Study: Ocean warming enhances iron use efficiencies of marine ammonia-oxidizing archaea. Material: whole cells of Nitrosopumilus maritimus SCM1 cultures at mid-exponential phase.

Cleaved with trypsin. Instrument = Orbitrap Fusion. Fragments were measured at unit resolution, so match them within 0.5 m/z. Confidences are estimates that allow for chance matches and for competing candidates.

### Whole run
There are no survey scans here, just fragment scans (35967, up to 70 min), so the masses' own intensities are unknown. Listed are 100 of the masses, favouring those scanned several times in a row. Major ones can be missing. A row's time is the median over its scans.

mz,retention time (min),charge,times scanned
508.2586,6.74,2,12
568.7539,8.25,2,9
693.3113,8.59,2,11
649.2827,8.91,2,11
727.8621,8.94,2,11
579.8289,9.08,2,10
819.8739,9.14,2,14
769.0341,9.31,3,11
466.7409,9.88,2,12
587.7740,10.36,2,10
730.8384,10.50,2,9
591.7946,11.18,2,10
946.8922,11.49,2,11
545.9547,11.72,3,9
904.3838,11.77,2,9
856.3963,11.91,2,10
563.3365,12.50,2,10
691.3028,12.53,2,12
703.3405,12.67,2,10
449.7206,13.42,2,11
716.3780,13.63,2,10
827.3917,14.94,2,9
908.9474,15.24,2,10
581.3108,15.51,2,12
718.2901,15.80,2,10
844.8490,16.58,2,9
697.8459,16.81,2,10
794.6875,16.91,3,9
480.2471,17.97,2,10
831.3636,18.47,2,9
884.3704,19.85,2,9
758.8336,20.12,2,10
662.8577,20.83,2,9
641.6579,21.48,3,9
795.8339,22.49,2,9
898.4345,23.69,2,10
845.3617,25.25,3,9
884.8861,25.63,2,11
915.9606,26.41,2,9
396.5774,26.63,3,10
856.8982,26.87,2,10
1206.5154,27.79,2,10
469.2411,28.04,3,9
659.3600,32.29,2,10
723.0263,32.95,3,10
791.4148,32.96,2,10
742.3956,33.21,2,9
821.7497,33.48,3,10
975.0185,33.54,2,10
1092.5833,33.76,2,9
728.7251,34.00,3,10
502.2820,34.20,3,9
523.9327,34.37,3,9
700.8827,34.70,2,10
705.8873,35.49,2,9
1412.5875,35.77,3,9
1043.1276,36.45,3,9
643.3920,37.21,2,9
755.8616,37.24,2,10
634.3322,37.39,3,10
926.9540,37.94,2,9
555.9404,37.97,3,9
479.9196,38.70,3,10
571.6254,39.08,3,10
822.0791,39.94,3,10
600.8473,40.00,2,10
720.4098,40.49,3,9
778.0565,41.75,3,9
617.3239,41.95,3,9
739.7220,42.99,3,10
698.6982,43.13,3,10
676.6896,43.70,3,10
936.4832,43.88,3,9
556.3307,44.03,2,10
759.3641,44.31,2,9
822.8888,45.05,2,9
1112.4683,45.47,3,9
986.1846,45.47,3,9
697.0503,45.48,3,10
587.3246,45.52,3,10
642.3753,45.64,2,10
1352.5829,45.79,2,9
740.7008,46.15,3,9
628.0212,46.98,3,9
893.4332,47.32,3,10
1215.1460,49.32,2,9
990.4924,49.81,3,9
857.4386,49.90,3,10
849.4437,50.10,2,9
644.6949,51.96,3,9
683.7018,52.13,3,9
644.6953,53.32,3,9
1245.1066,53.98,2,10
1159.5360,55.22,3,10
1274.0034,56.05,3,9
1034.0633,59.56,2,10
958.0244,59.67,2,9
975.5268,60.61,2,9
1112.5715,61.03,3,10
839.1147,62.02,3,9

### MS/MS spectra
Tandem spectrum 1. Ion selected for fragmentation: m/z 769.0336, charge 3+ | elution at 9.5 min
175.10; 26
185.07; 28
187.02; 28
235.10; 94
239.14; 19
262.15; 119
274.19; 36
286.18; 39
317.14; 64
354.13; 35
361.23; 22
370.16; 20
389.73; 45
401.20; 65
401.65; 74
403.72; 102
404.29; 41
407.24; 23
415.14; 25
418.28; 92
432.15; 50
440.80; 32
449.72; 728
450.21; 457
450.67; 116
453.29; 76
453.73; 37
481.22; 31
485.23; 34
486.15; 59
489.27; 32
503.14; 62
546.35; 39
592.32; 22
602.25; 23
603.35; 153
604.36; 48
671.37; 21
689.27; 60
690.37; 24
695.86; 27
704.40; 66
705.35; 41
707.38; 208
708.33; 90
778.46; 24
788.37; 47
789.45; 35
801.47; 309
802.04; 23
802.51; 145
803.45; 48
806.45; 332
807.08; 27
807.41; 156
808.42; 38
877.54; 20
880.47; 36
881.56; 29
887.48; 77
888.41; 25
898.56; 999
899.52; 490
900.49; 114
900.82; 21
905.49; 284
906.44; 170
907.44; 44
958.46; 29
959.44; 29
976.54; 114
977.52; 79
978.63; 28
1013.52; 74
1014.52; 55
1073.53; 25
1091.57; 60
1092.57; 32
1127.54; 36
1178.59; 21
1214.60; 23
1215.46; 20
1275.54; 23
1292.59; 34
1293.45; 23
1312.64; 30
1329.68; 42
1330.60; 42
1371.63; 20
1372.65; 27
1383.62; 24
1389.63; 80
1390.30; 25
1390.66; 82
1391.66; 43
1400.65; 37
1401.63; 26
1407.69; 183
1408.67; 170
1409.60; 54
Peak annotations:
| m/z | ion |
|---|---|
| 898.56 | y9 |
| 449.72 | y9++ |
| 899.52 | y9 M+1 |
| 806.45 | b8 |
| 801.47 | y8 |
| 905.49 | b9 |
| 707.38 | b7 |
| 1407.69 | b14 |
| 1408.67 | b14 M+1 |
| 906.44 | b9 M+1 |
| 603.35 | y6 |
| 262.15 | y2 |
| 976.54 | b10 |
| 403.72 | b8++ |
| 235.10 | b2 |
| 418.28 | y4 |
| 708.33 | b7 M+1 |
| 1390.66 | b14-NH3 |
| 1389.63 | b14-H2O |
| 977.52 | b10 M+1 |
| 887.48 | b9-H2O |
| 1013.52 | y10 |
| 1091.57 | b11 |
| 1014.52 | y10 M+1 |
| 604.36 | y6 M+1 |
| 788.37 | b8-H2O |
| 1391.66 | b14-NH3 M+1 |
| 1329.68 | y13 |
| 1330.60 | y13 M+1 |
| 1400.65 | y14 |
| 1127.54 | y11 |
| 1292.59 | b13 |
| 1092.57 | b11 M+1 |
| 175.10 | y1 |
| 1401.63 | y14 M+1 |
| 1073.53 | b11-H2O |
| 888.41 | b9-H2O M+1 |
| 1293.45 | b13 M+1 |
| 1214.60 | y12 |
| 407.24 | b4 |
| 592.32 | b6 |
| 361.23 | y3 |
| 1178.59 | b12 |
| 1215.46 | y12 M+1 |
Possible peptides:
- HPTAGQDVVADSNDPPTGQGVSR	firm
Source protein: Large ribosomal subunit protein uL4 (rpl4, A9A5J3)

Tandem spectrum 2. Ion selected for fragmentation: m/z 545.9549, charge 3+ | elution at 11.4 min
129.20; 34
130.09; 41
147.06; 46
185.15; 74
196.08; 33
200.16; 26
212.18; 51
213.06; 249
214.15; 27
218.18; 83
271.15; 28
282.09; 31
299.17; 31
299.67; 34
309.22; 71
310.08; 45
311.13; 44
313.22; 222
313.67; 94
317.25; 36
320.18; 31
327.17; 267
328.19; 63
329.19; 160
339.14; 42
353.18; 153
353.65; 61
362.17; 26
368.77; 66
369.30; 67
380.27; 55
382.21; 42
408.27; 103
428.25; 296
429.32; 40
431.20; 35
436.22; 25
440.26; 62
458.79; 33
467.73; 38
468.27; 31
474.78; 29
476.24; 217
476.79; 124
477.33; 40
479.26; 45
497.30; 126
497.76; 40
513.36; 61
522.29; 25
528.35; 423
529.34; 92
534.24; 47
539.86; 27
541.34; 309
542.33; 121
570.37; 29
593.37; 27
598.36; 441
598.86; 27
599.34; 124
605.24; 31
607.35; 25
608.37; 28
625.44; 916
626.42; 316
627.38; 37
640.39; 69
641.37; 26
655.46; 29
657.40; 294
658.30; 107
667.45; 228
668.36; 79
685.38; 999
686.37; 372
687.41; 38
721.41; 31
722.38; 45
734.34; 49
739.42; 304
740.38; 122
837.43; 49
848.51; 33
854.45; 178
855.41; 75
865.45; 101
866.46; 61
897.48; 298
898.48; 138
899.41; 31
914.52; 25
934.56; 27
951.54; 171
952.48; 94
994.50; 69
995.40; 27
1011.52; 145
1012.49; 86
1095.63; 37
Peak annotations:
| m/z | ion |
|---|---|
| 685.38 | b7 |
| 625.44 | y6 |
| 598.36 | b6 |
| 528.35 | y5 |
| 686.37 | b7 M+1 |
| 626.42 | y6 M+1 |
| 541.34 | b5 |
| 739.42 | y7 |
| 897.48 | b9 |
| 428.25 | b4 |
| 657.40 | a7 |
| 667.45 | b7-H2O |
| 313.22 | y6++ |
| 476.24 | y9++ |
| 854.45 | y8 |
| 951.54 | y9 |
| 329.19 | b3 |
| 1011.52 | b10 |
| 898.48 | b9 M+1 |
| 497.30 | b10-H2O++ |
| 542.33 | b5 M+1 |
| 952.48 | y9 M+1 |
| 529.34 | y5 M+1 |
| 1012.49 | b10 M+1 |
| 218.18 | y2 |
| 855.41 | y8 M+1 |
| 147.06 | y1 |
| 722.38 | y7-NH3 |
| 130.09 | y1-NH3 |
| 429.32 | b4 M+1 |
| 1095.63 | y11 |
| 317.25 | y3 |
| 431.20 | y4 |
| 721.41 | y7-H2O |
| 608.37 | y6-NH3 |
| 200.16 | y2-H2O |
| 607.35 | y6-H2O |
Possible peptides:
- RGDVLGSPDNPPNVAK	firm
Source protein: Elongation factor 1-alpha (tuf, A9A3J8)

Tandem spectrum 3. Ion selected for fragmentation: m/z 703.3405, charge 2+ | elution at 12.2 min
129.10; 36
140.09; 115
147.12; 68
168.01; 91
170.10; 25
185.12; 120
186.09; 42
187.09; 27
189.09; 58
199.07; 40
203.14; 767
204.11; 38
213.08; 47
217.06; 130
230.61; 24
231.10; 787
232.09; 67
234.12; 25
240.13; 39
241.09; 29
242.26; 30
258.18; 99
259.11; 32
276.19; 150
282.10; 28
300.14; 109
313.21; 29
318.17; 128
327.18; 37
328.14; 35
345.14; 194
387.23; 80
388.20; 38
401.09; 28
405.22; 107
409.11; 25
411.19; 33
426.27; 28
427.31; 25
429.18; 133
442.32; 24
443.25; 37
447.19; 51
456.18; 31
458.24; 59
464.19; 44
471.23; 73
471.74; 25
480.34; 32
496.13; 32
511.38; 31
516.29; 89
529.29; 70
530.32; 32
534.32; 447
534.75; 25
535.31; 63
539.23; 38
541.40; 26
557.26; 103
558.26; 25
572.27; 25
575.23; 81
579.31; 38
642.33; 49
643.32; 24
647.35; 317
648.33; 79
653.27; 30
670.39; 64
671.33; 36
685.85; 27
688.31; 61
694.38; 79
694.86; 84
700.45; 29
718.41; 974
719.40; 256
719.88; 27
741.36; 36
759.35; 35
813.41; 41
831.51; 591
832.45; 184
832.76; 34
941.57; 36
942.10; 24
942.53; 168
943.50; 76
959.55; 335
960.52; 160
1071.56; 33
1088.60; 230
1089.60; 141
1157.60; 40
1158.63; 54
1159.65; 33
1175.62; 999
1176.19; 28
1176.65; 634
Peak annotations:
| m/z | ion |
|---|---|
| 1175.62 | y10 |
| 718.41 | y6 |
| 231.10 | b2 |
| 203.14 | a2 |
| 831.51 | y7 |
| 534.32 | y4 |
| 959.55 | y8 |
| 647.35 | y5 |
| 719.40 | y6 M+1 |
| 1088.60 | y9 |
| 832.45 | y7 M+1 |
| 942.53 | y8-NH3 |
| 960.52 | y8 M+1 |
| 276.19 | y2 |
| 1089.60 | y9 M+1 |
| 429.18 | b4-H2O |
| 318.17 | b3 |
| 300.14 | b3-H2O |
| 405.22 | y3 |
| 557.26 | b5-H2O |
| 258.18 | y2-H2O |
| 516.29 | y4-H2O |
| 575.23 | b5 |
| 387.23 | y3-H2O |
| 648.33 | y5 M+1 |
| 943.50 | y8-NH3 M+1 |
| 147.12 | y1 |
| 670.39 | b6-H2O |
| 688.31 | b6 |
| 1158.63 | y10-NH3 |
| 447.19 | b4 |
| 213.08 | b2-H2O |
| 813.41 | y7-H2O |
| 1157.60 | y10-H2O |
| 941.57 | y8-H2O |
| 129.10 | y1-H2O |
| 741.36 | b7-H2O |
| 759.35 | b7 |
| 1071.56 | y9-NH3 |
| 1159.65 | y10-NH3 M+1 |
| 700.45 | y6-H2O |
Possible peptides:
- TESEQIAIEEEK	firm
Source protein: Small ribosomal subunit protein uS3 (rps3, A9A5I9)

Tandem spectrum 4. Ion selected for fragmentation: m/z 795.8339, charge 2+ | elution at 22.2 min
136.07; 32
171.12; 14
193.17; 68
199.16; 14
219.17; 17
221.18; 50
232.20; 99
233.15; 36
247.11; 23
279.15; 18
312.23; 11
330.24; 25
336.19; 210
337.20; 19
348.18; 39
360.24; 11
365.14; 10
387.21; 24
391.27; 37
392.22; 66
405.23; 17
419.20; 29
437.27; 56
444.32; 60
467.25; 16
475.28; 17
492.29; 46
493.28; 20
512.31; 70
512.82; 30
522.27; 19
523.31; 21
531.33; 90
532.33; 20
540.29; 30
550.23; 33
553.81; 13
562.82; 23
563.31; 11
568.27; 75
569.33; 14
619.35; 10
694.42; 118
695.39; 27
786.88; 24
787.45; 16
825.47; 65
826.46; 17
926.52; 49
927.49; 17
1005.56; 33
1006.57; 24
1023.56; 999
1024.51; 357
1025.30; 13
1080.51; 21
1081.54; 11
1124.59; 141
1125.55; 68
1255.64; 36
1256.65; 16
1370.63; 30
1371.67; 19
Peak annotations:
| m/z | ion |
|---|---|
| 1023.56 | y9 |
| 1024.51 | y9 M+1 |
| 336.19 | b3 |
| 1124.59 | y10 |
| 694.42 | y6 |
| 232.20 | y2 |
| 531.33 | y5 |
| 568.27 | b5 |
| 512.31 | y9++ |
| 193.17 | a2 |
| 1125.55 | y10 M+1 |
| 825.47 | y7 |
| 444.32 | y4 |
| 221.18 | b2 |
| 926.52 | y8 |
| 1255.64 | y11 |
| 1005.56 | y9-H2O |
| 550.23 | b5-H2O |
| 136.07 | imm Y |
| 540.29 | a5 |
| 1370.63 | y12 |
| 695.39 | y6 M+1 |
| 330.24 | y3-NH3 |
| 786.88 | parent-H2O++ |
| 562.82 | y10++ |
| 532.33 | y5 M+1 |
| 1371.67 | y12 M+1 |
| 927.49 | y8 M+1 |
| 826.46 | y7 M+1 |
| 1256.65 | y11 M+1 |
| 467.25 | b4 |
| 569.33 | b5 M+1 |
Possible peptides:
- GYDMTPTMYSPDGR	firm
Source protein: Proteasome endopeptidase complex (Nmar_1314, A9A2H1)

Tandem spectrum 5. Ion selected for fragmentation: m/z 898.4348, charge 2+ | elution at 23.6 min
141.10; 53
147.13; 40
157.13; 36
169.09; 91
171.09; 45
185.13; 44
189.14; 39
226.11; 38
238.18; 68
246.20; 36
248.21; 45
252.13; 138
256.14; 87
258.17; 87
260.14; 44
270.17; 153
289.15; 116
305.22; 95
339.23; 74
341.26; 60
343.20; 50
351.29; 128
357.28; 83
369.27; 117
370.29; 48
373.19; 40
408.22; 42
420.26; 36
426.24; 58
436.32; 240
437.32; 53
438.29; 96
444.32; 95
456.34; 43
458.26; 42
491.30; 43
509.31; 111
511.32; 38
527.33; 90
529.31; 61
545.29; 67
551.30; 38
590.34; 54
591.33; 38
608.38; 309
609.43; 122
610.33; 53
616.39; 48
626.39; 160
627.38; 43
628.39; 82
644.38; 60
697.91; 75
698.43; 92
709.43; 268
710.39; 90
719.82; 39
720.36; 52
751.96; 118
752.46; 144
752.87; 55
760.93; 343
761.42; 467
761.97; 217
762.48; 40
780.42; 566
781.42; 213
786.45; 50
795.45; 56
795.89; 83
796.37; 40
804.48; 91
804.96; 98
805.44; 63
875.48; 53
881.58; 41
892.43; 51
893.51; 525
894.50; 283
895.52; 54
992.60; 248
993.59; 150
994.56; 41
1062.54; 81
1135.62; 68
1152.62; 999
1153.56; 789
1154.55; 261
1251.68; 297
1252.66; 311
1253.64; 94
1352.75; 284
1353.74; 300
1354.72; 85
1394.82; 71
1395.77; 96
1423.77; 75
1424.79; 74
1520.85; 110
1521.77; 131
Peak annotations:
| m/z | ion |
|---|---|
| 1152.62 | y11 |
| 1153.56 | y11 M+1 |
| 780.42 | y8 |
| 893.51 | y9 |
| 760.93 | y15++ |
| 608.38 | y6 |
| 1353.74 | y13 M+1 |
| 1251.68 | y12 |
| 1352.75 | y13 |
| 894.50 | y9 M+1 |
| 709.43 | y7 |
| 992.60 | y10 |
| 436.32 | y4 |
| 781.42 | y8 M+1 |
| 626.39 | b7-H2O |
| 993.59 | y10 M+1 |
| 609.43 | y6 M+1 |
| 751.96 | y15-H2O++ |
| 1520.85 | y15 |
| 438.29 | y9-H2O++ |
| 305.22 | y3 |
| 444.32 | b5 |
| 804.48 | b8 |
| 527.33 | b6-H2O |
| 710.39 | y7 M+1 |
| 258.17 | b3-H2O |
| 1423.77 | y14 |
| 1424.79 | y14 M+1 |
| 1135.62 | y11-NH3 |
| 545.29 | b6 |
| 644.38 | b7 |
| 426.24 | b5-H2O |
| 590.34 | y6-H2O |
| 437.32 | y4 M+1 |
| 786.45 | b8-H2O |
| 616.39 | a7 |
| 171.09 | b2-H2O |
| 147.13 | y1 |
| 373.19 | b4 |
| 189.14 | b2 |
| 551.30 | y5 |
Possible peptides:
- TSSPATVC[Carbamidomethyl]VIATGDMGTK	firm
Source protein: Large ribosomal subunit protein uL1 (rpl1, A9A579)

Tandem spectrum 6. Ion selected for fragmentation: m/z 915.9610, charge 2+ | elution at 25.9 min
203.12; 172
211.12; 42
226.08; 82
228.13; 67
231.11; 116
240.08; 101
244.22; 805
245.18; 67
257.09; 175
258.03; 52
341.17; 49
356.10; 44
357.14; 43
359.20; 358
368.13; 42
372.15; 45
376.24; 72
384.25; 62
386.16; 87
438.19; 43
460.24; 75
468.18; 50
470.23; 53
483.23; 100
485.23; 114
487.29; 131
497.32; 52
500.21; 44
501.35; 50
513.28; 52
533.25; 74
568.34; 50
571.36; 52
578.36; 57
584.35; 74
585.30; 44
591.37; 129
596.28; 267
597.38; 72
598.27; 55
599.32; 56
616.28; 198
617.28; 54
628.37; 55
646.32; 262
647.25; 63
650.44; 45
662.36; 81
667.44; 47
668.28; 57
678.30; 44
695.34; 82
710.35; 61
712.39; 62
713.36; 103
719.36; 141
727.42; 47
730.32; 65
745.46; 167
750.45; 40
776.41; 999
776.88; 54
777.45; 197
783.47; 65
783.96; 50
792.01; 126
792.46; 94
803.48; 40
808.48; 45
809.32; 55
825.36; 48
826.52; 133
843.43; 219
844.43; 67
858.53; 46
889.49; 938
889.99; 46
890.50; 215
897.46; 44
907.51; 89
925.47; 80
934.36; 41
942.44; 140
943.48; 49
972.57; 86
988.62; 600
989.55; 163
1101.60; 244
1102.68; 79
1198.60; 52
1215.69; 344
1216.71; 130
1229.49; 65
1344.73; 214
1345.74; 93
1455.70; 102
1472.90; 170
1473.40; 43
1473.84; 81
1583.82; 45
Peak annotations:
| m/z | ion |
|---|---|
| 776.41 | y8 |
| 889.49 | y9 |
| 244.22 | y2 |
| 988.62 | y10 |
| 359.20 | y3 or b3 |
| 1215.69 | y12 |
| 1101.60 | y11 |
| 843.43 | b7 |
| 1344.73 | y13 |
| 616.28 | b5 |
| 203.12 | a2 |
| 1472.90 | y14 or b14 |
| 989.55 | y10 M+1 |
| 719.36 | y7 |
| 942.44 | b8 |
| 826.52 | b7-NH3 |
| 487.29 | b4 |
| 1216.71 | y12 M+1 |
| 591.37 | y5 |
| 792.01 | y15-H2O++ |
| 231.11 | b2 |
| 713.36 | b6-NH3 |
| 1455.70 | b14-NH3 |
| 1345.74 | y13 M+1 |
| 662.36 | y6 |
| 925.47 | b8-NH3 |
| 1102.68 | y11 M+1 |
| 460.24 | y4 |
| 844.43 | b7 M+1 |
| 730.32 | b6 |
| 712.39 | b6-H2O |
| 599.32 | b5-NH3 |
| 617.28 | b5 M+1 |
| 470.23 | b4-NH3 |
| 1198.60 | y12-NH3 |
| 943.48 | b8 M+1 |
| 825.36 | b7-H2O |
| 1583.82 | y15-NH3 |
Possible peptides:
- MVQQENLVIGGAMTDPK	firm
Source protein: Vinylacetyl-CoA Delta-isomerase (Nmar_0207, A9A1Y2)

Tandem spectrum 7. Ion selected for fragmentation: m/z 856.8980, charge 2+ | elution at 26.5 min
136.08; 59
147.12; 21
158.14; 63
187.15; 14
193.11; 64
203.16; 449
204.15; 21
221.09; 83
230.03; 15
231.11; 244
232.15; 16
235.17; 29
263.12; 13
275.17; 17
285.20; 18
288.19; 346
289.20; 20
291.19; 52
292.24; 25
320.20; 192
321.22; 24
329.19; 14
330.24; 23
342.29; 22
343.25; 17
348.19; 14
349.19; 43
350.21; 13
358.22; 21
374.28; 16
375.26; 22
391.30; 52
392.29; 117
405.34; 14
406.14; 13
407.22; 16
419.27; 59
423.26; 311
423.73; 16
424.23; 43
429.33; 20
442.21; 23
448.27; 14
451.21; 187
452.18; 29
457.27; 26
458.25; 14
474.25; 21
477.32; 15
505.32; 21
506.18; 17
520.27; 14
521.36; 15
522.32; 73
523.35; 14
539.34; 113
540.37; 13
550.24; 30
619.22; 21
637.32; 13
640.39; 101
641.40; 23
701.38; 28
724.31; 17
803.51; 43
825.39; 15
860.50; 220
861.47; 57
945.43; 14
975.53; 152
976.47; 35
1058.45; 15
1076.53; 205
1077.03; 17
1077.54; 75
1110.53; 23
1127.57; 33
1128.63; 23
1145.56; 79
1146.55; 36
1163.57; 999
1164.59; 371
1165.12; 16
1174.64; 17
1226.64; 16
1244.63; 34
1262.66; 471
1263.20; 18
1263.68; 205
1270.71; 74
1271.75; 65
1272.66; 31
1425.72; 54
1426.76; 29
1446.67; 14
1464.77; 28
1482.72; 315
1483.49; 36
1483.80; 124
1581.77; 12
Peak annotations:
| m/z | ion |
|---|---|
| 1163.57 | y11 |
| 1262.66 | y12 |
| 203.16 | a2 |
| 1164.59 | y11 M+1 |
| 288.19 | b3 |
| 1482.72 | y14 |
| 423.26 | a4 |
| 231.11 | b2 |
| 860.50 | y8 |
| 1076.53 | y10 |
| 451.21 | b4 |
| 975.53 | y9 |
| 392.29 | y4 |
| 539.34 | y5 |
| 640.39 | y6 |
| 1145.56 | y11-H2O |
| 136.08 | imm Y |
| 861.47 | y8 M+1 |
| 1425.72 | y13 |
| 291.19 | y3 |
| 803.51 | y7 |
| 976.47 | y9 M+1 |
| 1244.63 | y12-H2O |
| 550.24 | b5 |
| 452.18 | b4 M+1 |
| 1426.76 | y13 M+1 |
| 1464.77 | y14-H2O |
| 641.40 | y6 M+1 |
| 375.26 | y4-NH3 |
| 619.22 | b6-H2O |
| 147.12 | y1 |
| 540.37 | y5 M+1 |
Possible peptides:
- MVGYVSTDGYTFTGSK	firm
Source protein: Flavodoxin (Nmar_1356, A9A2L3)

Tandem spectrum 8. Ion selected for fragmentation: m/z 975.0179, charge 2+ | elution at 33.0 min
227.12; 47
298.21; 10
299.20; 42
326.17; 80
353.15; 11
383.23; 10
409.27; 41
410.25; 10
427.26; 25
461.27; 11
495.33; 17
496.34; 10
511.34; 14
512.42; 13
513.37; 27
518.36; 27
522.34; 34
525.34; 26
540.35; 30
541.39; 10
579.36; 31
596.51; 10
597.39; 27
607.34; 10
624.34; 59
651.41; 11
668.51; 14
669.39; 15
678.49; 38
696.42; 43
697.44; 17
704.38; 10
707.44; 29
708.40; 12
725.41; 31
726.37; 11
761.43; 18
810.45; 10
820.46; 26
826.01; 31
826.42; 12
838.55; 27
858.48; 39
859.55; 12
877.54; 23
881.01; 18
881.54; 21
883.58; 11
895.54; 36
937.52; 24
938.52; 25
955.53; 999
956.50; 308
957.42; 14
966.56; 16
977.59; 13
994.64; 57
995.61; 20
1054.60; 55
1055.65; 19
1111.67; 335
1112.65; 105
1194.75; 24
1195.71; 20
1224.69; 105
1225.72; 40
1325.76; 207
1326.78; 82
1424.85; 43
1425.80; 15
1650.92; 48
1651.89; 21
Peak annotations:
| m/z | ion |
|---|---|
| 955.53 | y9 |
| 1111.67 | y11 |
| 956.50 | y9 M+1 |
| 1325.76 | y13 |
| 1112.65 | y11 M+1 |
| 1224.69 | y12 |
| 1326.78 | y13 M+1 |
| 624.34 | b6 |
| 994.64 | b10 |
| 1054.60 | y10 |
| 1650.92 | y16 |
| 1424.85 | y14 |
| 299.20 | b3 |
| 1225.72 | y12 M+1 |
| 858.48 | y8 |
| 895.54 | b9 |
| 725.41 | b7 |
| 826.01 | y16++ |
| 707.44 | b7-H2O |
| 838.55 | b8 |
| 518.36 | y5 |
| 820.46 | b8-H2O |
| 525.34 | b5 |
| 938.52 | y9-NH3 |
| 937.52 | y9-H2O |
| 877.54 | b9-H2O |
| 1651.89 | y16 M+1 |
| 995.61 | b10 M+1 |
| 1055.65 | y10 M+1 |
| 761.43 | y7 |
| 1425.80 | y14 M+1 |
| 859.55 | y8 M+1 |
| 461.27 | y4 |
| 726.37 | b7 M+1 |
| 607.34 | b6-NH3 |
| 704.38 | y6 |
Possible peptides:
- LGQPEVTIGVPPGWGGTQR	firm
Source protein: Enoyl-CoA hydratase/isomerase (Nmar_1308, A9A2G5)

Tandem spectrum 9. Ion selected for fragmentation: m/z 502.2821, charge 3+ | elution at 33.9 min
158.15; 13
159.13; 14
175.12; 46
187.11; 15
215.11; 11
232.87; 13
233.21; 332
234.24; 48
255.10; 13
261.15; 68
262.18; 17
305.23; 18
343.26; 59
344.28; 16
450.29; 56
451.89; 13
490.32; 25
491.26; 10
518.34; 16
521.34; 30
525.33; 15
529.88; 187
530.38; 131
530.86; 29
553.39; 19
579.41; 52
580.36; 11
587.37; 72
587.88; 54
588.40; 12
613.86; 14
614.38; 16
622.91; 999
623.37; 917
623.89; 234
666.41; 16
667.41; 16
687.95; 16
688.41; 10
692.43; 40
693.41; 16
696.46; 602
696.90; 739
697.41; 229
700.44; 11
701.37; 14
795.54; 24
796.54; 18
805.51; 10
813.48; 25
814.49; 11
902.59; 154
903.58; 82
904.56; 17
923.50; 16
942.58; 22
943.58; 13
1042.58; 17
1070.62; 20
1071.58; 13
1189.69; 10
Peak annotations:
| m/z | ion |
|---|---|
| 622.91 | y10++ |
| 696.46 | y11++ |
| 233.21 | a2 |
| 529.88 | y8++ |
| 902.59 | y7 |
| 903.58 | y7 M+1 |
| 587.37 | y9++ |
| 261.15 | b2 |
| 450.29 | y3 |
| 579.41 | y4 |
| 175.12 | y1 |
| 692.43 | y5 |
| 813.48 | b7 |
| 795.54 | b7-H2O |
| 693.41 | y5 M+1 |
| 700.44 | b6 |
| 580.36 | y4 M+1 |
| 814.49 | b7 M+1 |
| 805.51 | y6 |
Possible peptides:
- LFADRPILEQFR	firm
Source protein: Periplasmic ligand-binding sensor protein (Nmar_0363, A9A475)

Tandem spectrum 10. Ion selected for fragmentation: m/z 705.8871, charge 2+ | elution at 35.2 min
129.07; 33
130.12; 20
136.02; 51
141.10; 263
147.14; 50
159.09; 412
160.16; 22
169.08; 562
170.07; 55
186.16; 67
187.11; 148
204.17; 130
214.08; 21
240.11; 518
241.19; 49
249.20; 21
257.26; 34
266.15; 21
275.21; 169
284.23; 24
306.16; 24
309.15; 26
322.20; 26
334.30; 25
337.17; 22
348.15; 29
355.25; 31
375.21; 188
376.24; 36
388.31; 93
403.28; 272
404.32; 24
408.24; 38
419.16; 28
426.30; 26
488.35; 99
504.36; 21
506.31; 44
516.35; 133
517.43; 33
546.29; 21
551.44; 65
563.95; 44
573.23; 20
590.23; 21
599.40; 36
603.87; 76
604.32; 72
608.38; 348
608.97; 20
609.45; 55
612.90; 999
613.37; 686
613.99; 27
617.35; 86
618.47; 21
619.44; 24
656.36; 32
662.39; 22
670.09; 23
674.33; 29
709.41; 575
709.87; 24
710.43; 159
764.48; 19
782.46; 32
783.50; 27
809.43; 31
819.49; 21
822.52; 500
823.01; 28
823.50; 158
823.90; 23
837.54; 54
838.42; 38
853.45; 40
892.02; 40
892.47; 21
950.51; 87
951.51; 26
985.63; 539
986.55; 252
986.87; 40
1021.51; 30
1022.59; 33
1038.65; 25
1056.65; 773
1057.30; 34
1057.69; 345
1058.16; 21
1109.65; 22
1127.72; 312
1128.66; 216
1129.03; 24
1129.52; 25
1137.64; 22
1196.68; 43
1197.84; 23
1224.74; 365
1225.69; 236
Peak annotations:
| m/z | ion |
|---|---|
| 612.90 | y12++ |
| 1056.65 | y10 |
| 709.41 | y7 |
| 169.08 | b2-H2O |
| 985.63 | y9 |
| 822.52 | y8 |
| 159.09 | a2 |
| 1224.74 | y12 |
| 608.38 | y6 |
| 1127.72 | y11 |
| 986.55 | y9 M+1 |
| 1225.69 | y12 M+1 |
| 1128.66 | y11 M+1 |
| 275.21 | y3 |
| 187.11 | b2 |
| 204.17 | y2 |
| 388.31 | y4 |
| 186.16 | y2-H2O |
| 551.44 | y5 |
| 147.14 | y1 |
| 408.24 | b5-H2O |
| 257.26 | y3-H2O |
| 355.25 | b4 |
| 426.30 | b5 |
| 1038.65 | y10-H2O |
| 284.23 | b3 |
| 1109.65 | y11-H2O |
| 337.17 | b4-H2O |
| 266.15 | b3-H2O |
Possible peptides:
- SVPAAYLTGYLAGK	firm
Source protein: Large ribosomal subunit protein uL18 (rpl18, A9A595)

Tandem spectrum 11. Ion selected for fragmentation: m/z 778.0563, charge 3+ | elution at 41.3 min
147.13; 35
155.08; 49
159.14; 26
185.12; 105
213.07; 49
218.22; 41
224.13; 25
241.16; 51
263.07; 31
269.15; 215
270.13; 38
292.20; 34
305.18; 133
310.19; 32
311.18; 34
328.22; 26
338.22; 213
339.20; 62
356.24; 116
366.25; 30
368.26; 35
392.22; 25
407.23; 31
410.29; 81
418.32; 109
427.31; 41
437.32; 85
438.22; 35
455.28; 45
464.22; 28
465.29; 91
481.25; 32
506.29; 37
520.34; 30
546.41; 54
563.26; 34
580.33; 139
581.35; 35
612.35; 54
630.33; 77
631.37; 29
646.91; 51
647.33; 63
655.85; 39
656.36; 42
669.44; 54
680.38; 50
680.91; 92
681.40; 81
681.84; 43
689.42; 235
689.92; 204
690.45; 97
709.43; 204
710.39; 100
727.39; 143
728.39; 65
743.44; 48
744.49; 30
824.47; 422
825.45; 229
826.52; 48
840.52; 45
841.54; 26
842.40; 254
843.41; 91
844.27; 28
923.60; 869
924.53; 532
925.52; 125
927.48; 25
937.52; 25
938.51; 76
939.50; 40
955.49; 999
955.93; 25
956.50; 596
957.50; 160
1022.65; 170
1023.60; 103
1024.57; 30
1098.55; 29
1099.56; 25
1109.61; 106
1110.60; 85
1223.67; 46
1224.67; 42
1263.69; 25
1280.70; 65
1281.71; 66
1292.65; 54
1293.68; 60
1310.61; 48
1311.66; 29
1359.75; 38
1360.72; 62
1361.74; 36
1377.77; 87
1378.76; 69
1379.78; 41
Peak annotations:
| m/z | ion |
|---|---|
| 955.49 | b9 |
| 923.60 | y8 |
| 924.53 | y8 M+1 |
| 824.47 | y7 |
| 842.40 | b8 |
| 689.42 | y13++ |
| 825.45 | y7 M+1 |
| 709.43 | y6 |
| 1022.65 | y9 |
| 727.39 | b7 |
| 580.33 | b6 |
| 305.18 | y3 |
| 418.32 | y4 |
| 1109.61 | y10 or b11 |
| 185.12 | a2 |
| 1023.60 | y9 M+1 |
| 843.41 | b8 M+1 |
| 1377.77 | y13 |
| 938.51 | b9-NH3 |
| 1378.76 | y13 M+1 |
| 1281.71 | y12 M+1 |
| 1280.70 | y12 |
| 728.39 | b7 M+1 |
| 1292.65 | b13-H2O |
| 546.41 | y5 |
| 213.07 | b2 |
| 1310.61 | b13 |
| 218.22 | y2 |
| 939.50 | b9-NH3 M+1 |
| 655.85 | b13++ |
| 1359.75 | y13-H2O |
| 581.35 | b6 M+1 |
| 147.13 | y1 |
| 563.26 | b6-NH3 |
| 292.20 | b3-H2O |
| 310.19 | b3 |
| 481.25 | b5 |
| 1311.66 | b13 M+1 |
| 464.22 | b5-NH3 |
| 937.52 | b9-H2O |
| 1263.69 | y12-NH3 |
Possible peptides:
- DPPGNVFDIPGNSVVDYQLSAK	firm
Source protein: Ammonia monooxygenase, subunit B (Nmar_1503, A9A4U5)

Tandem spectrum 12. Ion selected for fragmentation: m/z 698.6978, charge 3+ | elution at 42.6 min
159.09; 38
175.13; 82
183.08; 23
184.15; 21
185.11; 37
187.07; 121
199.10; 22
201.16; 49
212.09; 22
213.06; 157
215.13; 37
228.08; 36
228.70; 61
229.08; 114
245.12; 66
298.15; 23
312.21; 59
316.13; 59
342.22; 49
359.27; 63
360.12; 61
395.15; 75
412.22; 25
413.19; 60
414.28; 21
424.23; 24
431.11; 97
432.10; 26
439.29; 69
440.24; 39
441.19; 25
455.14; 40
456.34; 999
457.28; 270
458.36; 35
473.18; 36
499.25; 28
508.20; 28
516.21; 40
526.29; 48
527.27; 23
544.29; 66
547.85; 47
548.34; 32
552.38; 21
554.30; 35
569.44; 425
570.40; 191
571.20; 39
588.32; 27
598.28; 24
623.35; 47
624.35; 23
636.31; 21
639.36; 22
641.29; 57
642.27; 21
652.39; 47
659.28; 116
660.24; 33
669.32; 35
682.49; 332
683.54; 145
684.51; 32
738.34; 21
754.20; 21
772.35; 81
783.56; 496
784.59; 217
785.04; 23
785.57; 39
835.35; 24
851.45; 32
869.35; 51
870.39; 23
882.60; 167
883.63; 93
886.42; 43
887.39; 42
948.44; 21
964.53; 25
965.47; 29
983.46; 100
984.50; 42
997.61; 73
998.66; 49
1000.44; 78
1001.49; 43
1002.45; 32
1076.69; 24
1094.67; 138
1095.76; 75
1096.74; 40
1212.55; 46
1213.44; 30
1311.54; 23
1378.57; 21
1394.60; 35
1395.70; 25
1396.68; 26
Peak annotations:
| m/z | ion |
|---|---|
| 456.34 | y4 |
| 783.56 | y7 |
| 569.44 | y5 |
| 682.49 | y6 |
| 457.28 | y4 M+1 |
| 784.59 | y7 M+1 |
| 570.40 | y5 M+1 |
| 882.60 | y8 |
| 683.54 | y6 M+1 |
| 1094.67 | y10 |
| 187.07 | b2 |
| 659.28 | b6 |
| 229.08 | y4++ |
| 983.46 | b9-NH3 |
| 431.11 | b4 |
| 883.63 | y8 M+1 |
| 175.13 | y1 |
| 772.35 | b7 |
| 1000.44 | b9 |
| 1095.76 | y10 M+1 |
| 997.61 | y9 |
| 439.29 | y4-NH3 |
| 544.29 | b5 |
| 359.27 | y3 |
| 413.19 | b4-H2O |
| 316.13 | b3 |
| 641.29 | b6-H2O |
| 869.35 | b8-NH3 |
| 998.66 | y9 M+1 |
| 547.85 | y10++ |
| 1212.55 | b11 |
| 886.42 | b8 |
| 1001.49 | b9 M+1 |
| 984.50 | b9-NH3 M+1 |
| 159.09 | a2 |
| 1394.60 | b13-H2O |
| 660.24 | b6 M+1 |
| 1213.44 | b11 M+1 |
| 432.10 | b4 M+1 |
| 1395.70 | b13-H2O M+1 |
| 870.39 | b8-NH3 M+1 |
| 1311.54 | b12 |
| 298.15 | b3-H2O |
| 642.27 | b6-H2O M+1 |
| 552.38 | y5-NH3 |
| 414.28 | b4-H2O M+1 |
Possible peptides:
- ADEDLDLNNPDVTLIPALR	firm
Source protein: Uncharacterized protein (Nmar_1547, A9A4Y9)

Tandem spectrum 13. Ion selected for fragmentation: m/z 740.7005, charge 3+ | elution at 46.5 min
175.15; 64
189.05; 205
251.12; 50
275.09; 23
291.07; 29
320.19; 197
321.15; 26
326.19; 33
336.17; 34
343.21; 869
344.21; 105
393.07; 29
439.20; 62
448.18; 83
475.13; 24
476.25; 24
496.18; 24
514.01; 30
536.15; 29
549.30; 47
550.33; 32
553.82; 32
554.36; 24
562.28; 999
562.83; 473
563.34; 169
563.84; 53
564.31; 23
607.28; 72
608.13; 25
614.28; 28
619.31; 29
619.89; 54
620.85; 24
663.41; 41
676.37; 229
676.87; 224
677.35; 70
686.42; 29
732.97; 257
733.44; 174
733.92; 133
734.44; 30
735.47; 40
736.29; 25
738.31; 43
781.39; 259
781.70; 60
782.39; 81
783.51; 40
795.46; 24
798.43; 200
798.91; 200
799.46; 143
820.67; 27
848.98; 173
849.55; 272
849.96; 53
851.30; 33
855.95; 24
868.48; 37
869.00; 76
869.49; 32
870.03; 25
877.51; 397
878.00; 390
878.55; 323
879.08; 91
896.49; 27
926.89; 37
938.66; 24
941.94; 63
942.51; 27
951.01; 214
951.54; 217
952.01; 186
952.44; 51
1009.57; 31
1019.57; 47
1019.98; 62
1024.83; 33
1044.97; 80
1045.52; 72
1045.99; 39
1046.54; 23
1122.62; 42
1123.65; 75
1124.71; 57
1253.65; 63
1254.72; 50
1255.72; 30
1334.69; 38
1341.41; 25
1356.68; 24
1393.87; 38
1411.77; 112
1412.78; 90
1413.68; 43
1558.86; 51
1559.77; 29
Peak annotations:
| m/z | ion |
|---|---|
| 562.28 | y10++ |
| 343.21 | y3 |
| 877.51 | y16++ |
| 732.97 | y13++ |
| 676.37 | y12++ |
| 951.01 | y17++ |
| 189.05 | b2 |
| 798.91 | y14++ |
| 320.19 | b3 |
| 848.98 | y15++ |
| 1044.97 | y19++ |
| 1123.65 | y10 |
| 607.28 | b6-H2O |
| 175.15 | y1 |
| 1124.71 | y10 M+1 |
| 619.89 | y11++ |
| 549.30 | b10++ |
| 738.31 | b7-H2O |
| 326.19 | y3-NH3 |
| 1009.57 | y9-NH3 |
| 686.42 | y6 |
| 608.13 | b6-H2O M+1 |
Possible peptides:
- MGMFGTMIIDPAIRPMDPAR	firm
Source protein: Copper-containing nitrite reductase (Nmar_1354, A9A2L1)

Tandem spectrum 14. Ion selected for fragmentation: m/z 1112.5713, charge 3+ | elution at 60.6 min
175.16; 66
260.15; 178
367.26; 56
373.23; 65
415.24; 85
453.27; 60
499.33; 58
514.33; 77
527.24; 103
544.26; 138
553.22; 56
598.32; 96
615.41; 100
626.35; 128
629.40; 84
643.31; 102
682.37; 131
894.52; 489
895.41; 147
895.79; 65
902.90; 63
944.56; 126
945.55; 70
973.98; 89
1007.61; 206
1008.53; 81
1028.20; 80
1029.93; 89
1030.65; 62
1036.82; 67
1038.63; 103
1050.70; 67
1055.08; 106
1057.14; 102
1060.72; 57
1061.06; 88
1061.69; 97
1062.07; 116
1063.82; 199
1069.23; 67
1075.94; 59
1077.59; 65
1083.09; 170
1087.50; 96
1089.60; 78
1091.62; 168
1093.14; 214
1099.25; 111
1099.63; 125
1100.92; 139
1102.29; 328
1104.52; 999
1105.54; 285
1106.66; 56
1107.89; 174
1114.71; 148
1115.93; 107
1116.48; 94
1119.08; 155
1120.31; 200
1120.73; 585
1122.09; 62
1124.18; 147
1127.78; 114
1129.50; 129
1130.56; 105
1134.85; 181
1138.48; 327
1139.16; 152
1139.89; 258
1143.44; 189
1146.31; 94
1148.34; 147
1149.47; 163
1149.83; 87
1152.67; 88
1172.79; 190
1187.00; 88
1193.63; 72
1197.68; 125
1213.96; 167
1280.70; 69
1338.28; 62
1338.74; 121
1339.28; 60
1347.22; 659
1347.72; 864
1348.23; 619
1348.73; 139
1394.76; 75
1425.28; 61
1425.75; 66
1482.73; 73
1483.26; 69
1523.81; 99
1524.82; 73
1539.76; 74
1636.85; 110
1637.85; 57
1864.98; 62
Peak annotations:
| m/z | ion |
|---|---|
| 1347.22 | y25++ |
| 894.52 | y8 |
| 1138.48 | b11-H2O |
| 1007.61 | y9 |
| 260.15 | b2 |
| 895.41 | y8 M+1 |
| 544.26 | b5 |
| 682.37 | y6 |
| 626.35 | b6-NH3 |
| 1636.85 | y15 |
| 527.24 | b5-NH3 |
| 643.31 | b6 |
| 615.41 | a6 |
| 1523.81 | y14 |
| 1008.53 | y9 M+1 |
| 1089.60 | y10-NH3 |
| 1394.76 | y13 |
| 1524.82 | y14 M+1 |
| 1482.73 | y28++ |
| 1193.63 | y11 |
| 1280.70 | y12 |
| 175.16 | y1 |
| 373.23 | b3 |
| 1338.28 | y25-H2O++ |
| 1864.98 | y17 |
| 1425.28 | y27++ |
| 1637.85 | y15 M+1 |
| 553.22 | y5 |
Possible peptides:
- VC[Carbamidomethyl]LNGVPVFAVDTVDIIENSSVLPDEGLAHR	firm
Source protein: DNA-directed RNA polymerase subunit Rpo3 (rpo3, A9A5C5)

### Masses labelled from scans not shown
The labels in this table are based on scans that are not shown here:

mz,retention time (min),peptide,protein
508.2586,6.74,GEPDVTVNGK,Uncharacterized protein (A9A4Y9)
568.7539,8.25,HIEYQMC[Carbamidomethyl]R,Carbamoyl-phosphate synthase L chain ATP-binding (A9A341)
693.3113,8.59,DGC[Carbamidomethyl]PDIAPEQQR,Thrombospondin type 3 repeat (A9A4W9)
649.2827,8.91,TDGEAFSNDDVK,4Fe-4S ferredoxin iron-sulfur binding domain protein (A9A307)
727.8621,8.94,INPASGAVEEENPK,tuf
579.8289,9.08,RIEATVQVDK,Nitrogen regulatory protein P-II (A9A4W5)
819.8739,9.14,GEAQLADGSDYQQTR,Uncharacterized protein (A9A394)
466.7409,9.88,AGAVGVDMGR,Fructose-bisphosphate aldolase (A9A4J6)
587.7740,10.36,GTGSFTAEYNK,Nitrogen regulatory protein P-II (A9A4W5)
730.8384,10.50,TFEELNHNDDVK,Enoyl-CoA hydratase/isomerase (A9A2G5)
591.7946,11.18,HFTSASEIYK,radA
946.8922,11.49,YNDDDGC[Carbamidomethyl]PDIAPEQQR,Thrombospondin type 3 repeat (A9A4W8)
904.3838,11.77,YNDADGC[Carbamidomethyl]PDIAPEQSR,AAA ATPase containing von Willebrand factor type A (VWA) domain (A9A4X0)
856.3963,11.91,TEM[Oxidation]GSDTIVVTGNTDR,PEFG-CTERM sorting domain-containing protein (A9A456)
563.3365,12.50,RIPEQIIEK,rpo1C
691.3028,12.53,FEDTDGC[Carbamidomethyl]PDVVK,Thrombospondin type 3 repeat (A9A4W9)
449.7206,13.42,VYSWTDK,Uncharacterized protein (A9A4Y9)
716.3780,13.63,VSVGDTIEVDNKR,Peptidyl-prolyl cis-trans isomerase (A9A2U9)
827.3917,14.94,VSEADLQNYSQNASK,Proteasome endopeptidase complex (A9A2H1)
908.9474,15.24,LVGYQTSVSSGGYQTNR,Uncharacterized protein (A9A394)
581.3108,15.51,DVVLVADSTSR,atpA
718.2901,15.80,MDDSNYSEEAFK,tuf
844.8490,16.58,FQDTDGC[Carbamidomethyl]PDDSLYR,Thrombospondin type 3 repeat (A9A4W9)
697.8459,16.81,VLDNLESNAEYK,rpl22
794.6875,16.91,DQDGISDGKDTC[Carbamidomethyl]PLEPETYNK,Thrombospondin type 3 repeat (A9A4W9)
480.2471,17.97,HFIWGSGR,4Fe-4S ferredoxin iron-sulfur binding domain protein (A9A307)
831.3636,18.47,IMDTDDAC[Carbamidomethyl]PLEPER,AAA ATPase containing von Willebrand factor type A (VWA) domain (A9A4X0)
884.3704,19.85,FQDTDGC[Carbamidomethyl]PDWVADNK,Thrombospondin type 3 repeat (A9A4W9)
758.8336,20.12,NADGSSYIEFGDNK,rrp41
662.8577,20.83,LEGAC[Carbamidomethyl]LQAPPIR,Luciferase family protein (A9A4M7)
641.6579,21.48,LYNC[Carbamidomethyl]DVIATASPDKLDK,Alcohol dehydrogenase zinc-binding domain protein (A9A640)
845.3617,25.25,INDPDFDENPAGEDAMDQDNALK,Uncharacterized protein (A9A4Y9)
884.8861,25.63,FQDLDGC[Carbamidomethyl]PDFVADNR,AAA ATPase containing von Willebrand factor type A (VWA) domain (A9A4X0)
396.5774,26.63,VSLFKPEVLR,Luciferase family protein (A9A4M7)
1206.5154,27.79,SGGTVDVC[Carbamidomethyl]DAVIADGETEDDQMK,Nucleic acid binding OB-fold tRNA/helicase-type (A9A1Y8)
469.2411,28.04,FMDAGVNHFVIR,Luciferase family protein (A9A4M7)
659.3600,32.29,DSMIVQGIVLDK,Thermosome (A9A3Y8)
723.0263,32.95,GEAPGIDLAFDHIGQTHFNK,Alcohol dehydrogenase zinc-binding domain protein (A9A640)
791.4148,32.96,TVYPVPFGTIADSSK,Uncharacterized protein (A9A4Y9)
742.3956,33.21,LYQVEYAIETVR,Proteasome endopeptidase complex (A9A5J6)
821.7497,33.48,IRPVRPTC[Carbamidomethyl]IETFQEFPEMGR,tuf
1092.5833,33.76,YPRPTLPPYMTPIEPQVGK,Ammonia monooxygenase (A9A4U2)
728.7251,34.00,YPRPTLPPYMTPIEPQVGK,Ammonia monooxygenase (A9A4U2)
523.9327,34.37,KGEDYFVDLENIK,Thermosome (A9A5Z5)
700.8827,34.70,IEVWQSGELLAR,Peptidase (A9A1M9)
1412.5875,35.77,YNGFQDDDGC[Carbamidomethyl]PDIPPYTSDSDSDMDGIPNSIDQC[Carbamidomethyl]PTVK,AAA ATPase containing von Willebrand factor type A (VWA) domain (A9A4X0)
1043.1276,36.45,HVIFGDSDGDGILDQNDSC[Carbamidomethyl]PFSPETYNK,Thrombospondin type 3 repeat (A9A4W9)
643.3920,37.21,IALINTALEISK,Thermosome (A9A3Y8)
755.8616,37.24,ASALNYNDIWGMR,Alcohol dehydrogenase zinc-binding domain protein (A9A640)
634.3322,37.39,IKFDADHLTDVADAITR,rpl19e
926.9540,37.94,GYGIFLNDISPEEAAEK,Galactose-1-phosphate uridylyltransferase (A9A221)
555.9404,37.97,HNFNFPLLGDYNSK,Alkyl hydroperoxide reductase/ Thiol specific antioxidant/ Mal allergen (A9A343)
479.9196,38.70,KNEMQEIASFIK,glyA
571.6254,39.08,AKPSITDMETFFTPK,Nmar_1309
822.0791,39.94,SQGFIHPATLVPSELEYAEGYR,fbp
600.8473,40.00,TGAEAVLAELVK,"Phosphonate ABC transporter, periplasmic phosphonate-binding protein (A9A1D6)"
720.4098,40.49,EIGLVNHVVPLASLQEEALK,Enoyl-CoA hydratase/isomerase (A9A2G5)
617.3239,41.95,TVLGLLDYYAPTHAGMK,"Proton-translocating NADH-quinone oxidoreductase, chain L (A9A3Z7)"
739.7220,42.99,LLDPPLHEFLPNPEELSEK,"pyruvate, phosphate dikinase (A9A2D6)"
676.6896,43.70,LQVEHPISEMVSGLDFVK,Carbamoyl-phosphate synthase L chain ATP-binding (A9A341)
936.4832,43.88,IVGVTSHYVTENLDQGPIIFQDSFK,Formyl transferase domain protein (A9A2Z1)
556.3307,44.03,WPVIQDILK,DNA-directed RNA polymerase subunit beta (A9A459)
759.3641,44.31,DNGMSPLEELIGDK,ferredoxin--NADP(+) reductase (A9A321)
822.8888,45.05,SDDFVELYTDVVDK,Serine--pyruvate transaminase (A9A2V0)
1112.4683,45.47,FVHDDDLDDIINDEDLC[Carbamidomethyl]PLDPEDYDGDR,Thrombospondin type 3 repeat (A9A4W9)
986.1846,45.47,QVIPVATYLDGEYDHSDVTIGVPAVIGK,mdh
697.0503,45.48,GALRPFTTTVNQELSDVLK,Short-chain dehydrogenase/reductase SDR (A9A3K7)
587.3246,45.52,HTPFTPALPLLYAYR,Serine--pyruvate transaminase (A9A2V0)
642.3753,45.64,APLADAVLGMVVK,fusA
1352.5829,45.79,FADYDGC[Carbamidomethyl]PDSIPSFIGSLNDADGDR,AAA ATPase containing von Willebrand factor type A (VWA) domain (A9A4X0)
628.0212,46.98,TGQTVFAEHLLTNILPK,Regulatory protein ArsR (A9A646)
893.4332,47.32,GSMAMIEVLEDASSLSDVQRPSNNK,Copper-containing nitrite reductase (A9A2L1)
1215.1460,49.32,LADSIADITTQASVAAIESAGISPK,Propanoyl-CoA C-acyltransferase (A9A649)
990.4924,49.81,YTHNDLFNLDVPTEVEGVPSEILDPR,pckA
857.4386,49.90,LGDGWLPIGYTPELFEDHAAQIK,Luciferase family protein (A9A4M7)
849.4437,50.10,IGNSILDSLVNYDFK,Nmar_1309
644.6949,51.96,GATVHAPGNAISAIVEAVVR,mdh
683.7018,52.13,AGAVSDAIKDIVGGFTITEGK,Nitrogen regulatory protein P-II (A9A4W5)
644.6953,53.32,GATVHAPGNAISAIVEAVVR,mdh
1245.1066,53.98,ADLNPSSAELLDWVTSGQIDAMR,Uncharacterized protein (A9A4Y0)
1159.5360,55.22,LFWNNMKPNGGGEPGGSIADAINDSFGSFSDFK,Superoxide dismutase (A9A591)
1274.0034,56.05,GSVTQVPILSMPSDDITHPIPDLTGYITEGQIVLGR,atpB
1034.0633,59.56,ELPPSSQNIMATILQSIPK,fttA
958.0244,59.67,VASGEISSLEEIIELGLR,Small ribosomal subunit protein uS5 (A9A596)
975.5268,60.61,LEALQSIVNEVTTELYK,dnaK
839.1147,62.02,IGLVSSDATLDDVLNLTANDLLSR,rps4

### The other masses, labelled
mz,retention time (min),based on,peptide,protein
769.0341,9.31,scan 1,HPTAGQDVVADSNDPPTGQGVSR,rpl4
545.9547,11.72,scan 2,RGDVLGSPDNPPNVAK,tuf
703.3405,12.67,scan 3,TESEQIAIEEEK,rps3
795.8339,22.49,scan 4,GYDMTPTMYSPDGR,Proteasome endopeptidase complex (A9A2H1)
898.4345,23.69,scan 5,TSSPATVC[Carbamidomethyl]VIATGDMGTK,rpl1
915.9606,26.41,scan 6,MVQQENLVIGGAMTDPK,Vinylacetyl-CoA Delta-isomerase (A9A1Y2)
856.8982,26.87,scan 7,MVGYVSTDGYTFTGSK,Flavodoxin (A9A2L3)
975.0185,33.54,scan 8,LGQPEVTIGVPPGWGGTQR,Enoyl-CoA hydratase/isomerase (A9A2G5)
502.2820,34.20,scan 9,LFADRPILEQFR,Periplasmic ligand-binding sensor protein (A9A475)
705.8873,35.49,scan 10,SVPAAYLTGYLAGK,rpl18
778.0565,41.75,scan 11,DPPGNVFDIPGNSVVDYQLSAK,"Ammonia monooxygenase, subunit B (A9A4U5)"
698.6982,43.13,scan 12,ADEDLDLNNPDVTLIPALR,Uncharacterized protein (A9A4Y9)
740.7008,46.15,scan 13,MGMFGTMIIDPAIRPMDPAR,Copper-containing nitrite reductase (A9A2L1)
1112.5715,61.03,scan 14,VC[Carbamidomethyl]LNGVPVFAVDTVDIIENSSVLPDEGLAHR,rpo3

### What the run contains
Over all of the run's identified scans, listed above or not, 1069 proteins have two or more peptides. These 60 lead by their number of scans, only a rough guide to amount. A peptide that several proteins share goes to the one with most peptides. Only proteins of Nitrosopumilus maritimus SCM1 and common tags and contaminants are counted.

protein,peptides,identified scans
"Uncharacterized protein (Nmar_1547, A9A4Y9)",34,3036
"Elongation factor 1-alpha (tuf, A9A3J8)",26,681
"Alcohol dehydrogenase zinc-binding domain protein (Nmar_1622, A9A640)",25,556
"Multifunctional fusion protein (rpo1C, A9A460)",68,377
"PEFG-CTERM sorting domain-containing protein (Nmar_0344, A9A456)",8,369
"DNA-directed RNA polymerase subunit beta (Nmar_0347, A9A459)",60,344
"Serine--pyruvate transaminase (Nmar_1731, A9A2V0)",24,318
"PEFG-CTERM sorting domain-containing protein (Nmar_0345, A9A457)",5,314
"Elongation factor 2 (fusA, A9A4F5)",47,294
"Copper-containing nitrite reductase (Nmar_1667, A9A1P8)",12,294
"Thermosome (Nmar_1577, A9A5Z5)",39,265
"A-type ATP synthase subunit A (atpA, A9A2R0)",33,253
"AAA ATPase containing von Willebrand factor type A (VWA) domain (Nmar_1528, A9A4X0)",31,238
"A-type ATP synthase subunit B (atpB, A9A2Q9)",22,237
"AAA family ATPase, CDC48 subfamily (Nmar_0101, A9A140)",47,233
"Copper-containing nitrite reductase (Nmar_1354, A9A2L1)",10,226
"Short-chain dehydrogenase/reductase SDR (Nmar_1043, A9A3K7)",35,217
"pyruvate, phosphate dikinase (Nmar_0951, A9A2D6)",43,214
"3-hydroxypropionate--CoA ligase [ADP-forming] (Nmar_1309, A9A2G6)",38,209
"Carbamoyl-phosphate synthase L chain ATP-binding (Nmar_0273, A9A341)",29,208
"Glutamate dehydrogenase (Nmar_1312, A9A2G9)",29,208
"Ammonia monooxygenase, subunit B (Nmar_1503, A9A4U5)",5,204
"Nitrogen regulatory protein P-II (Nmar_1523, A9A4W5)",11,201
"Thrombospondin type 3 repeat (Nmar_1527, A9A4W9)",20,200
"Enoyl-CoA hydratase/isomerase (Nmar_1308, A9A2G5)",15,192
"Proteasome endopeptidase complex (Nmar_0811, A9A5J6)",11,190
"4-hydroxybutyrate--CoA ligase [ADP-forming] (Nmar_0206, A9A1Y1)",41,187
"Carboxyl transferase (Nmar_0272, A9A340)",22,175
"Luciferase family protein (Nmar_1109, A9A4M7)",20,171
"Thermosome (Nmar_1792, A9A3Y8)",33,168
"Iron-containing alcohol dehydrogenase (Nmar_1110, A9A4M8)",13,165
"Vinylacetyl-CoA Delta-isomerase (Nmar_0207, A9A1Y2)",26,148
"ferredoxin--NADP(+) reductase (Nmar_0253, A9A321)",26,135
"Geranylgeranyl reductase (Nmar_1514, A9A4V6)",22,134
"LTD domain-containing protein (Nmar_0616, A9A383)",43,130
"DNA primase DnaG (dnaG, A9A2F9)",23,130
"Exosome complex component Rrp42 (rrp42, A9A5D0)",12,128
"Proteasome endopeptidase complex (Nmar_1314, A9A2H1)",12,128
"A-type ATP synthase subunit I (Nmar_1693, A9A2R2)",28,125
"Large ribosomal subunit protein uL3 (rpl3, A9A5J4)",18,123
"Chaperone protein DnaK (dnaK, A9A135)",24,121
"Trans-sialidase (Nmar_0559, A9A242)",15,121
"Inosine-5'-monophosphate dehydrogenase (guaB, A9A5Y7)",22,119
"Transcription termination factor FttA (fttA, A9A2U6)",29,117
"Peptidyl-prolyl cis-trans isomerase (Nmar_1730, A9A2U9)",21,113
"Propanoyl-CoA C-acyltransferase (Nmar_1631, A9A649)",16,113
"Nitrogen regulatory protein P-II (Nmar_0587, A9A354)",10,113
"Malate dehydrogenase (mdh, A9A450)",14,112
"Endonuclease GajA/Old nuclease/RecF-like AAA domain-containing protein (Nmar_1398, A9A3N2)",31,111
"Uncharacterized protein (Nmar_0999, A9A3G3)",25,111
"Myo-inositol-1-phosphate synthase (Nmar_0649, A9A3B6)",20,111
"Cold-shock DNA-binding domain protein (Nmar_0527, A9A210)",5,111
"Fructose-1,6-bisphosphate aldolase/phosphatase (fbp, A9A3J9)",20,109
"Uncharacterized protein (Nmar_0627, A9A394)",9,109
"Carbamoyl phosphate synthase arginine-specific large chain (Nmar_1085, A9A4K3)",40,107
"Exosome complex component Rrp41 (rrp41, A9A5C9)",16,102
"Collagen triple helix repeat (Nmar_0682, A9A489)",28,100
"DNA-directed RNA polymerase subunit Rpo3 (rpo3, A9A5C5)",14,98
"DNA repair and recombination protein RadA (radA, A9A3M0)",14,96
"Periplasmic ligand-binding sensor protein (Nmar_0363, A9A475)",31,95